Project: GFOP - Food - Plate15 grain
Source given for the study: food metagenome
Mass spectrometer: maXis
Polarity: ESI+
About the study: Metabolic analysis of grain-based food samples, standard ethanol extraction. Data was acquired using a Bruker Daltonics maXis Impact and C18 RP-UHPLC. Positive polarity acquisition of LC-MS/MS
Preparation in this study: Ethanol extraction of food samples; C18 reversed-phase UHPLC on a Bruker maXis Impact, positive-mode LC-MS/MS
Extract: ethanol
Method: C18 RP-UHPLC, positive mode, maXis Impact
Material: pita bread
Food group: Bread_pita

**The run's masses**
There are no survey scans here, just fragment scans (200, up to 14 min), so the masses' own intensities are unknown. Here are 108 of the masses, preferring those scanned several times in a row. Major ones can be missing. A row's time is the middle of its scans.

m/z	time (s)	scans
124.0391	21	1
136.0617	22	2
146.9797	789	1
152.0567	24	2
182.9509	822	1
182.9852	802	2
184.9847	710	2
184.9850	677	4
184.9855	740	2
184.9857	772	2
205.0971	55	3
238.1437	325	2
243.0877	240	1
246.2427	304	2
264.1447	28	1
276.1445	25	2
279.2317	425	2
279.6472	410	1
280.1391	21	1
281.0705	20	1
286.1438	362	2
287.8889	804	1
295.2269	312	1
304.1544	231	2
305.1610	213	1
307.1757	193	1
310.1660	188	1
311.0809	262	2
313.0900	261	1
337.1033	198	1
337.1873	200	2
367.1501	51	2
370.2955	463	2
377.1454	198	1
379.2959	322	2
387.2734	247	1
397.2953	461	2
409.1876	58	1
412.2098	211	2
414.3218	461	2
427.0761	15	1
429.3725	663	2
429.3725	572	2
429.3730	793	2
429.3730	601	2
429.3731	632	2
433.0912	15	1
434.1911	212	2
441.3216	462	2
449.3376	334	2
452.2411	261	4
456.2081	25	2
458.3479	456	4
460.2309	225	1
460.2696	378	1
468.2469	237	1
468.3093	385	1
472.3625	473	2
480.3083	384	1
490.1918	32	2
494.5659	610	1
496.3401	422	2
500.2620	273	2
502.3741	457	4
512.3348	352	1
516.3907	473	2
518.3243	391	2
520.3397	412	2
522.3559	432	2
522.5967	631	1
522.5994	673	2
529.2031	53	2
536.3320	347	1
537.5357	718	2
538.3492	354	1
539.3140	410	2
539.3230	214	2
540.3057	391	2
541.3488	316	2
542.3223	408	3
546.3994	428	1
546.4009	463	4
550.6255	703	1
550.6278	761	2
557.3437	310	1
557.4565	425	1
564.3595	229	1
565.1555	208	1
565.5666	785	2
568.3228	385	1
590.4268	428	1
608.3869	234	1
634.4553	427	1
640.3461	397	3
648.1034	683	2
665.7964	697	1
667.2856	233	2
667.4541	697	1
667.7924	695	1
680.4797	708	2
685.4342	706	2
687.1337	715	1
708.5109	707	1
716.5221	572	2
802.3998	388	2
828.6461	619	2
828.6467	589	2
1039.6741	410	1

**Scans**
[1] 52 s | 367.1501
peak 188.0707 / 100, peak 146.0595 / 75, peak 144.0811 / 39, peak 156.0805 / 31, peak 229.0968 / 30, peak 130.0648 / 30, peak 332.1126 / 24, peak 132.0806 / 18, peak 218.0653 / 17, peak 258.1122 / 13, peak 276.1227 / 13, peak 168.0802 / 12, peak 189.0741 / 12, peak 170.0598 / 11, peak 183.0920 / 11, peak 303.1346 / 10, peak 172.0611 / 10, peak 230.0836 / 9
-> [M+H]+ of C17H22N2O7. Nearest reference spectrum 1-beta-D-Glucopyranosyl-L-tryptophan, NC(Cc1cn(C2OC(CO)C(O)C(O)C2O)c2ccccc12)C(=O)O; the fit is partial, so an isomer is as likely.
Assigned peaks: m/z 332.1126 C17H18NO6+ | m/z 303.1346 C16H19N2O4+ | m/z 276.1227 C15H18NO4+ | m/z 258.1122 C15H16NO3+ | m/z 229.0968 C13H13N2O2+ | m/z 218.0653 C8H12NO6+ | m/z 188.0707 C11H10NO2+ | m/z 183.0920 C12H11N2+ | m/z 172.0611 C7H10NO4+ | m/z 170.0598 C11H8NO+ | m/z 168.0802 C12H10N+ | m/z 156.0805 C11H10N+ | m/z 146.0595 C9H8NO+ | m/z 144.0811 C10H10N+ | m/z 132.0806 C9H10N+ | m/z 130.0648 C9H8N+

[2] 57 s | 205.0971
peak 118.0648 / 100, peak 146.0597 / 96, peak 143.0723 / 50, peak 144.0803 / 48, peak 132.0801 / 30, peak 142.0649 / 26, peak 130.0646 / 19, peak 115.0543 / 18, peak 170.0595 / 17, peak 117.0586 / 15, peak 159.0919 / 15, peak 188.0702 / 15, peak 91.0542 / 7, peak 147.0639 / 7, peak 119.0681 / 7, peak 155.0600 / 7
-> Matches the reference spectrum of Tryptophan. Formula C11H12N2O2, ion [M+H]+, structure NC(Cc1c[nH]c2ccccc12)C(=O)O.
Assigned peaks: m/z 188.0702 C11H10NO2+ | m/z 170.0595 C11H8NO+ | m/z 159.0919 C10H11N2+ tryptophan immonium | m/z 146.0597 C9H8NO+ | m/z 144.0803 C10H10N+ | m/z 143.0723 C10H9N+• | m/z 142.0649 C10H8N+ | m/z 132.0801 C9H10N+ (piece *Cc1c[nH]c2ccccc12) | m/z 130.0646 C9H8N+ indolylmethyl (quinolinium) | m/z 118.0648 C8H8N+ (piece *c1c[nH]c2ccccc12) | m/z 115.0543 C9H7+ | m/z 91.0542 C7H7+

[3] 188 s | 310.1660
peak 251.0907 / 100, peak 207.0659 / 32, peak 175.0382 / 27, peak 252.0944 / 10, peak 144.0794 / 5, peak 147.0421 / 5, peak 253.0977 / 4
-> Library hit: Sinapine; C16H24NO5; [M]+; O(C)c1cc(C=CC(=O)OCC[N+](C)(C)C)cc(OC)c1O.
Assigned peaks: m/z 251.0907 C13H15O5+ (piece *CCOC(=O)C=Cc1cc(OC)c(O)c(OC)c1) | m/z 207.0659 C11H11O4+ (piece *C(=O)C=Cc1cc(OC)c(O)c(OC)c1)

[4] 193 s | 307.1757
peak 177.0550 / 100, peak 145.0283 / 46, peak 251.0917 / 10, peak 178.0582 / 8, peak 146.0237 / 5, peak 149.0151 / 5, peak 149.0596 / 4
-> [M+H]+ of C15H22N4O3, probably Feruloyl agmatine, COc1cc(C=CC(=O)NCCCCNC(=N)N)ccc1O. Estimated probability 0.84. Likely class: Cinnamic acids and derivatives.
Chance of each structure for C15H22N4O3 [M+H]+: Feruloyl agmatine, COc1cc(C=CC(=O)NCCCCNC(=N)N)ccc1O (0.84) | other (0.16)
Assigned peaks: m/z 177.0550 C10H9O3+ feruloyl acylium | m/z 149.0596 C9H9O2+ (piece *C=Cc1ccc(O)c(OC)c1) | m/z 145.0283 C9H5O2+

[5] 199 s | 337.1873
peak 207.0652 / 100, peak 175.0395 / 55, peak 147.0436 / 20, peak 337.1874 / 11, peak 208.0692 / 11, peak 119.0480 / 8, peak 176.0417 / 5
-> Tentatively Sinapoylagmatine, COc1cc(C=CC(=O)NCCCCN=C(N)N)cc(OC)c1O (C16H24N4O4, [M+H]+). Estimated probability 0.66.
Chance of each structure for C16H24N4O4 [M+H]+: Sinapoylagmatine, COc1cc(C=CC(=O)NCCCCN=C(N)N)cc(OC)c1O (0.66) | other (0.34)
Assigned peaks: m/z 337.1874 C16H25N4O4+ (precursor) | m/z 207.0652 C11H11O4+ | m/z 175.0395 C10H7O3+ | m/z 147.0436 C9H7O2+

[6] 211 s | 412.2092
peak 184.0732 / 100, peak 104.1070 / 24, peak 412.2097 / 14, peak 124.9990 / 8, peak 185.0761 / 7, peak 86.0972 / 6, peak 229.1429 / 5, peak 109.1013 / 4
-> Tentatively the lipid LPC 9:1;O (C17H34NO8P, [M+H]+). Estimated probability 0.51.
Assigned peaks: m/z 412.2097 C17H35NO8P+ (precursor) | m/z 229.1429 C12H21O4+ | m/z 184.0732 C5H15NO4P+ | m/z 124.9990 C2H6O4P+ | m/z 109.1013 C8H13+ | m/z 104.1070 C5H14NO+ | m/z 86.0972 C5H12N+

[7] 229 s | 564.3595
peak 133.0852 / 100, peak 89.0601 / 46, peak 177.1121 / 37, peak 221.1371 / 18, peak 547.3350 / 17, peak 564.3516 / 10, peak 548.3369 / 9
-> [M+NH4]+ of C24H50O13. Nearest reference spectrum dodecaethylene glycol, OCCOCCOCCOCCOCCOCCOCCOCCOCCOCCOCCOCCO; the fit is partial, so an isomer is as likely.
Assigned peaks: m/z 564.3516 C24H54NO13+ (precursor) | m/z 177.1121 C8H17O4+ | m/z 133.0852 C6H13O3+ | m/z 89.0601 C4H9O2+

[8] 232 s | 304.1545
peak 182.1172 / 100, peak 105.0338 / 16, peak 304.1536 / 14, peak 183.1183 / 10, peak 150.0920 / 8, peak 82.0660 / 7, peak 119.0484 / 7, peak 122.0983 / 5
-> Cocaine, C17H21NO4, [M+H]+, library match (level 2). SMILES c1cccc(C(=O)OC2CC3CCC(C2C(=O)OC)N3C)c1.
Assigned peaks: m/z 304.1536 C17H22NO4+ (precursor) | m/z 182.1172 C10H16NO2+ (piece *C1CC2CCC(C1C(=O)OC)N2C) | m/z 150.0920 C9H12NO+ | m/z 119.0484 C8H7O+ | m/z 105.0338 C7H5O+ benzoyl | m/z 82.0660 C5H8N+

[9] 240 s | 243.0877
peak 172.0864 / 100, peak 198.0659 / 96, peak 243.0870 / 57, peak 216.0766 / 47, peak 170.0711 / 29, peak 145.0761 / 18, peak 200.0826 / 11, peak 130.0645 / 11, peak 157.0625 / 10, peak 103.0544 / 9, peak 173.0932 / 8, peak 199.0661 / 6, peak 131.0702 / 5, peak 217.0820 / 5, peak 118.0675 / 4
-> Putatively lumichrome (C12H10N4O2, [M+H]+): Cc1cc2nc3[nH]c(=O)[nH]c(=O)c3nc2cc1C A positional isomer or stereoisomer could give the same spectrum.
Assigned peaks: m/z 243.0870 C12H11N4O2+ (precursor) | m/z 216.0766 C11H10N3O2+ | m/z 198.0659 C11H8N3O+ | m/z 172.0864 C10H10N3+ | m/z 170.0711 C10H8N3+ | m/z 145.0761 C9H9N2+ | m/z 130.0645 C9H8N+ | m/z 103.0544 C8H7+

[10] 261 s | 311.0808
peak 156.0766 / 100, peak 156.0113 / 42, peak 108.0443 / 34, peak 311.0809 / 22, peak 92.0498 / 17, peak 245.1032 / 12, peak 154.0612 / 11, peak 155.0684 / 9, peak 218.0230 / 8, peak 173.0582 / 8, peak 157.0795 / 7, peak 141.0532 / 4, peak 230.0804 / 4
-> [M+H]+ of C12H14N4O4S, probably Sulfadimethoxine, COc1cc(NS(=O)(=O)c2ccc(N)cc2)nc(OC)n1. Estimated probability 0.79.
Chance of each structure for C12H14N4O4S [M+H]+: Sulfadimethoxine, COc1cc(NS(=O)(=O)c2ccc(N)cc2)nc(OC)n1 (0.79) | sulphamoprine, COc1cc(OC)nc(NS(=O)(=O)c2ccc(N)cc2)n1 (0.09) | Sulfadoxine, COc1ncnc(NS(=O)(=O)c2ccc(N)cc2)c1OC (0.05) | other (0.07)
Assigned peaks: m/z 311.0809 C12H15N4O4S+ (precursor) | m/z 245.1032 C12H13N4O2+ | m/z 218.0230 C6H8N3O4S+ (piece *S(=O)(=O)Nc1cc(OC)nc(OC)n1) | m/z 156.0766 C6H10N3O2+ (piece *Nc1cc(OC)nc(OC)n1) | m/z 156.0113 C6H6NO2S+ (piece *S(=O)(=O)c1ccc(N)cc1) | m/z 154.0612 C6H8N3O2+ (piece *Nc1cc(OC)nc(OC)n1) | m/z 108.0443 C6H6NO+ | m/z 92.0498 C6H6N+ (piece *c1ccc(N)cc1)

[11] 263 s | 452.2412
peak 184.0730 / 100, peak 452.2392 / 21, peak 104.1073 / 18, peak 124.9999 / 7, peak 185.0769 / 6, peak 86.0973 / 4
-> Tentatively the lipid LPC 12:2;O (C20H38NO8P, [M+H]+). Estimated probability 0.80.
Assigned peaks: m/z 452.2392 C20H39NO8P+ (precursor) | m/z 184.0730 C5H15NO4P+ | m/z 124.9999 C2H6O4P+ | m/z 104.1073 C5H14NO+ | m/z 86.0973 C5H12N+

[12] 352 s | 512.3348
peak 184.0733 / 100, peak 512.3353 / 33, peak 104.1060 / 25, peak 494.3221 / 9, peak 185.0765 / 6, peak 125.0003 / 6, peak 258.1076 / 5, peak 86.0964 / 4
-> Tentatively the lipid LPC 16:0;O (C24H50NO8P, [M+H]+). Estimated probability 0.99.
Assigned peaks: m/z 512.3353 C24H51NO8P+ (precursor) | m/z 494.3221 C24H49NO7P+ | m/z 184.0733 C5H15NO4P+ | m/z 125.0003 C2H6O4P+ | m/z 104.1060 C5H14NO+ | m/z 86.0964 C5H12N+

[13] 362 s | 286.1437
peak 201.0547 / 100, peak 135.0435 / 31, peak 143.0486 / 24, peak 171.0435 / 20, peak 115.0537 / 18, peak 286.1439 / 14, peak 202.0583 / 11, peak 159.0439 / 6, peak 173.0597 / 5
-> Putatively Piperine (C17H19NO3, [M+H]+): O=C(C=CC=Cc1ccc2c(c1)OCO2)N1CCCCC1.
Assigned peaks: m/z 286.1439 C17H20NO3+ (precursor) | m/z 201.0547 C12H9O3+ (piece *C(=O)C=CC=Cc1ccc2c(c1)OCO2) | m/z 173.0597 C11H9O2+ (piece *C=CC=Cc1ccc2c(c1)OCO2) | m/z 171.0435 C11H7O2+ | m/z 159.0439 C10H7O2+ | m/z 143.0486 C10H7O+ | m/z 135.0435 C8H7O2+ | m/z 115.0537 C9H7+

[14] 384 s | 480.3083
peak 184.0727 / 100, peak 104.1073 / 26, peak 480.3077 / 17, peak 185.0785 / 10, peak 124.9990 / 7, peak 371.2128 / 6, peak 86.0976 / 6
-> Level 3: LPC 15:1 | C23H46NO7P | [M+H]+. Double-bond position and branching are not determined.
Assigned peaks: m/z 480.3077 C23H47NO7P+ (precursor) | m/z 184.0727 C5H15NO4P+ | m/z 124.9990 C2H6O4P+ | m/z 104.1073 C5H14NO+

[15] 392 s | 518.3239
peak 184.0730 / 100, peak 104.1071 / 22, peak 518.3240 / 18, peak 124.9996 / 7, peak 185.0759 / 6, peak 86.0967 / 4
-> lysophosphatidylcholine; LPC 18:3; C26H48NO7P; [M+H]+. Double-bond position and branching are not determined.
Assigned peaks: m/z 518.3240 C26H49NO7P+ (precursor) | m/z 184.0730 C5H15NO4P+ | m/z 124.9996 C2H6O4P+ | m/z 104.1071 C5H14NO+ | m/z 86.0967 C5H12N+

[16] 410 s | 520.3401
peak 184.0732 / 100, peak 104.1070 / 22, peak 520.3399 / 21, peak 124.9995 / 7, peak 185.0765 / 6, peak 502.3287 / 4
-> LPC 18:2, C26H50NO7P, [M+H]+; lysophosphatidylcholine by its class-specific fragments. The chain is known only by its carbons and double bonds.
Assigned peaks: m/z 520.3399 C26H51NO7P+ (precursor) | m/z 502.3287 C26H49NO6P+ | m/z 184.0732 C5H15NO4P+ | m/z 124.9995 C2H6O4P+ | m/z 104.1070 C5H14NO+

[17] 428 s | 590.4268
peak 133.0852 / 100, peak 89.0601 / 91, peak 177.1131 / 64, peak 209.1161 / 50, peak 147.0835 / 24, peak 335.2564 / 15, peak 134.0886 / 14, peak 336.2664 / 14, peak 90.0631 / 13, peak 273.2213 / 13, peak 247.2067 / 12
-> Tentatively CCCCCCCCCc1ccc(OCCOCCOCCOCCOCCOCCOCCOCCO)cc1 (C31H56O9, [M+NH4]+). Estimated probability 0.61.
Chance of each structure for C31H56O9 [M+NH4]+: CCCCCCCCCc1ccc(OCCOCCOCCOCCOCCOCCOCCOCCO)cc1 (0.61) | other (0.39)
Assigned peaks: m/z 336.2664 C21H36O3+• | m/z 273.2213 C19H29O+ | m/z 209.1161 C12H17O3+

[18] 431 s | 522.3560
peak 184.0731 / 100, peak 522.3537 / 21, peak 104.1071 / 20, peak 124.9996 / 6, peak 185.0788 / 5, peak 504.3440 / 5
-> lysophosphatidylcholine; LPC 18:1; C26H52NO7P; [M+H]+.
Assigned peaks: m/z 522.3537 C26H53NO7P+ (precursor) | m/z 504.3440 C26H51NO6P+ | m/z 184.0731 C5H15NO4P+ | m/z 124.9996 C2H6O4P+ | m/z 104.1071 C5H14NO+

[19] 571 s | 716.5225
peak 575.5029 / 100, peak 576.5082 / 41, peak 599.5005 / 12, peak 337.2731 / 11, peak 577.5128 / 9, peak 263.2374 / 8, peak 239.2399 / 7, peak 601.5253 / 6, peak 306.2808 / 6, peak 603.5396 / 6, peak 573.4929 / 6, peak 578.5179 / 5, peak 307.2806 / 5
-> Level 3: PE 34:2 | C39H74NO8P | [M+H]+.
Assigned peaks: m/z 575.5029 C37H67O4+ | m/z 337.2731 C21H37O3+ | m/z 263.2374 C18H31O+

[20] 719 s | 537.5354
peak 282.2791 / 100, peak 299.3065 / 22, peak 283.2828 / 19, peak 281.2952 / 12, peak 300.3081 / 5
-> [M+H]+ of C34H68N2O2; a weak lead is N-[2-(hexadecanoylamino)ethyl]hexadecanamide, CCCCCCCCCCCCCCCC(=O)NCCNC(=O)CCCCCCCCCCCCCCC or something close to it. Estimated probability 0.53.
Assigned peaks: m/z 282.2791 C18H36NO+ | m/z 281.2952 C18H37N2+

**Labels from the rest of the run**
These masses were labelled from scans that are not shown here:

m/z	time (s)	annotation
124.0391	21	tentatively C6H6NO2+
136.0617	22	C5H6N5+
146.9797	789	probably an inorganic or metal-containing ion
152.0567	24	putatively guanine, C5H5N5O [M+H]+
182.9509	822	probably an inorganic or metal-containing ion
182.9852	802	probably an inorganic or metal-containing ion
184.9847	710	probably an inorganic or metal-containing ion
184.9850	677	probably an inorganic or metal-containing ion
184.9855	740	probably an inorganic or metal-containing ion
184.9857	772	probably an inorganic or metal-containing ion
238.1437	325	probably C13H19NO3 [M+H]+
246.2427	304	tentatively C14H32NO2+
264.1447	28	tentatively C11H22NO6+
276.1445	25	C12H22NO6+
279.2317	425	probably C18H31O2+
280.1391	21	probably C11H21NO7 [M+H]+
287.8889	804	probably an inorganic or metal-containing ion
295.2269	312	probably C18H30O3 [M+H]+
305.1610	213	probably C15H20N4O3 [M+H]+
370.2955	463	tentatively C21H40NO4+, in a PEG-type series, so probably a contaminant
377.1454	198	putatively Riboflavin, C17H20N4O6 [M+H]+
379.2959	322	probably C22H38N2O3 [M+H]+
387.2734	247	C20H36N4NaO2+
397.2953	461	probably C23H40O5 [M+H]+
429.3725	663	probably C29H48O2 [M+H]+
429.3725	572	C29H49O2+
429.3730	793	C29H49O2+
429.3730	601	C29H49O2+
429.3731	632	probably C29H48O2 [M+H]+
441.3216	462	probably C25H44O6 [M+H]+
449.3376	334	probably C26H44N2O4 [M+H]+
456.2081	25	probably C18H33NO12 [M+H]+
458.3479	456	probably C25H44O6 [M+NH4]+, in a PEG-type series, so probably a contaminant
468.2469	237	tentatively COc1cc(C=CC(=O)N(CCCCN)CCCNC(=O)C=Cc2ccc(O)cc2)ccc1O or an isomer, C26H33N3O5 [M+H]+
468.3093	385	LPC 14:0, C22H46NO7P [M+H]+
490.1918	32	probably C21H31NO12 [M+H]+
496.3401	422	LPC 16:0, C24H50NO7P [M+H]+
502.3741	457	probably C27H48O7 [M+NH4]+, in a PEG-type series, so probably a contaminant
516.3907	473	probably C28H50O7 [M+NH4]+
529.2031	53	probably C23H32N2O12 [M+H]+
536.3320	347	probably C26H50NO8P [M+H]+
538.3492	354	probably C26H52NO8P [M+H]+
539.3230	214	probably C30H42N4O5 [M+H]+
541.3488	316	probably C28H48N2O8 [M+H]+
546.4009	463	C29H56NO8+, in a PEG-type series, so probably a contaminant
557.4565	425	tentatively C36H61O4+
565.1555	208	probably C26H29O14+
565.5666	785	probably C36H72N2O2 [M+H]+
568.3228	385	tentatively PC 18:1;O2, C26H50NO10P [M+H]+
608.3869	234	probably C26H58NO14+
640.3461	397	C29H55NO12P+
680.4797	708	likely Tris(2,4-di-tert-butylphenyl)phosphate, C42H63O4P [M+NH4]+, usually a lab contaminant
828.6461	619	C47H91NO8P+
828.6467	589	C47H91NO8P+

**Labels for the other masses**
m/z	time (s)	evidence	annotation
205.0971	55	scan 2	putatively Tryptophan, C11H12N2O2 [M+H]+
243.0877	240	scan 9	putatively lumichrome, C12H10N4O2 [M+H]+
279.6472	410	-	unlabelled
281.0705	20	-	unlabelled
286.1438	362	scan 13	putatively Piperine, C17H19NO3 [M+H]+
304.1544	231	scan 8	putatively Cocaine, C17H21NO4 [M+H]+
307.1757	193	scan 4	likely Feruloyl agmatine, C15H22N4O3 [M+H]+
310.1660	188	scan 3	putatively Sinapine, C16H24NO5 [M]+
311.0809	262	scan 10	likely Sulfadimethoxine, C12H14N4O4S [M+H]+, often an added standard
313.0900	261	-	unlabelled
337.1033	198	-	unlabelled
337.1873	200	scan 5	tentatively Sinapoylagmatine, C16H24N4O4 [M+H]+
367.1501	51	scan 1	tentatively 1-beta-D-Glucopyranosyl-L-tryptophan or an isomer, C17H22N2O7 [M+H]+
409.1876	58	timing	probably [2M+H]+ of the molecule that gives 205.0971 (putatively Tryptophan)
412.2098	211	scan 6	tentatively LPC 9:1;O, C17H34NO8P [M+H]+
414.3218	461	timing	probably [M+NH4]+ of the molecule that gives 397.2953 (C23H40O5)
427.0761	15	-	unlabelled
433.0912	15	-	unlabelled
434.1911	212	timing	probably [M+Na]+ of the molecule that gives 412.2098 (tentatively LPC 9:1;O)
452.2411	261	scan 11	tentatively LPC 12:2;O, C20H38NO8P [M+H]+
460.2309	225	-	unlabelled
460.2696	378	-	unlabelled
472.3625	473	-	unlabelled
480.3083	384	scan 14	LPC 15:1, C23H46NO7P [M+H]+
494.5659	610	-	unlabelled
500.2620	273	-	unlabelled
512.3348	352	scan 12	tentatively LPC 16:0;O, C24H50NO8P [M+H]+
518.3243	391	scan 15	LPC 18:3, C26H48NO7P [M+H]+
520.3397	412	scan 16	LPC 18:2, C26H50NO7P [M+H]+
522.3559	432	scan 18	LPC 18:1, C26H52NO7P [M+H]+
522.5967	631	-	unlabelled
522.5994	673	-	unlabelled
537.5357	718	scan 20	tentatively N-[2-(hexadecanoylamino)ethyl]hexadecanamide or an isomer, C34H68N2O2 [M+H]+, usually a lab contaminant
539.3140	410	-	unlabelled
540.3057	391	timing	probably [M+Na]+ of the molecule that gives 518.3243 (LPC 18:3)
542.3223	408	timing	probably [M+Na]+ of the molecule that gives 520.3397 (LPC 18:2)
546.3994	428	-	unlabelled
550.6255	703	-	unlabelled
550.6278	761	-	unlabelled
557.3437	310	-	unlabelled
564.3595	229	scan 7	tentatively dodecaethylene glycol or an isomer, C24H50O13 [M+NH4]+, usually a lab contaminant
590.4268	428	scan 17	tentatively CCCCCCCCCc1ccc(OCCOCCOCCOCCOCCOCCOCCOCCO)cc1, C31H56O9 [M+NH4]+, usually a lab contaminant
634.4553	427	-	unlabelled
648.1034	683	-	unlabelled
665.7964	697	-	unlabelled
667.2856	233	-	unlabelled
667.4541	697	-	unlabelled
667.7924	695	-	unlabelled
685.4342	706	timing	probably [M+Na]+ of the molecule that gives 680.4797 (likely Tris(2,4-di-tert-butylphenyl)phosphate), usually a lab contaminant
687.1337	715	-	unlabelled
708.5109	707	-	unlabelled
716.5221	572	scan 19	PE 34:2, C39H74NO8P [M+H]+
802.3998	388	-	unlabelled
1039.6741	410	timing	probably [2M+H]+ of the molecule that gives 520.3397 (LPC 18:2)

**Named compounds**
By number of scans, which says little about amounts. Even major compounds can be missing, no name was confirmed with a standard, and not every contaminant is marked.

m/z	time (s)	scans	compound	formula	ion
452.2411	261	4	tentatively LPC 12:2;O	C20H38NO8P	[M+H]+
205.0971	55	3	putatively Tryptophan	C11H12N2O2	[M+H]+
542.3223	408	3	LPC 18:2	C26H50NO7P	probably [M+Na]+
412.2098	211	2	tentatively LPC 9:1;O	C17H34NO8P	[M+H]+
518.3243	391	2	LPC 18:3	C26H48NO7P	[M+H]+
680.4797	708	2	likely Tris(2,4-di-tert-butylphenyl)phosphate, usually a lab contaminant	C42H63O4P	[M+NH4]+
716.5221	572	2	PE 34:2	C39H74NO8P	[M+H]+
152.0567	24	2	putatively guanine	C5H5N5O	[M+H]+
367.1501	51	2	tentatively 1-beta-D-Glucopyranosyl-L-tryptophan or an isomer	C17H22N2O7	[M+H]+
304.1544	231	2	putatively Cocaine	C17H21NO4	[M+H]+
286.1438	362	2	putatively Piperine	C17H19NO3	[M+H]+
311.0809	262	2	likely Sulfadimethoxine, often an added standard	C12H14N4O4S	[M+H]+
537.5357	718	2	tentatively N-[2-(hexadecanoylamino)ethyl]hexadecanamide or an isomer, usually a lab contaminant	C34H68N2O2	[M+H]+
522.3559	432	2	LPC 18:1	C26H52NO7P	[M+H]+
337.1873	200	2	tentatively Sinapoylagmatine	C16H24N4O4	[M+H]+
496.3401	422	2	LPC 16:0	C24H50NO7P	[M+H]+
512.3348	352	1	tentatively LPC 16:0;O	C24H50NO8P	[M+H]+
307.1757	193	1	likely Feruloyl agmatine	C15H22N4O3	[M+H]+
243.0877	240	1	putatively lumichrome	C12H10N4O2	[M+H]+
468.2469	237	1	tentatively COc1cc(C=CC(=O)N(CCCCN)CCCNC(=O)C=Cc2ccc(O)cc2)ccc1O or an isomer	C26H33N3O5	[M+H]+
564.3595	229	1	tentatively dodecaethylene glycol or an isomer, usually a lab contaminant	C24H50O13	[M+NH4]+
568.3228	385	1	tentatively PC 18:1;O2	C26H50NO10P	[M+H]+
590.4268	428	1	tentatively CCCCCCCCCc1ccc(OCCOCCOCCOCCOCCOCCOCCOCCO)cc1, usually a lab contaminant	C31H56O9	[M+NH4]+
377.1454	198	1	putatively Riboflavin	C17H20N4O6	[M+H]+
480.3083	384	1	LPC 15:1	C23H46NO7P	[M+H]+
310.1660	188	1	putatively Sinapine	C16H24NO5	[M]+
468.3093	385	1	LPC 14:0	C22H46NO7P	[M+H]+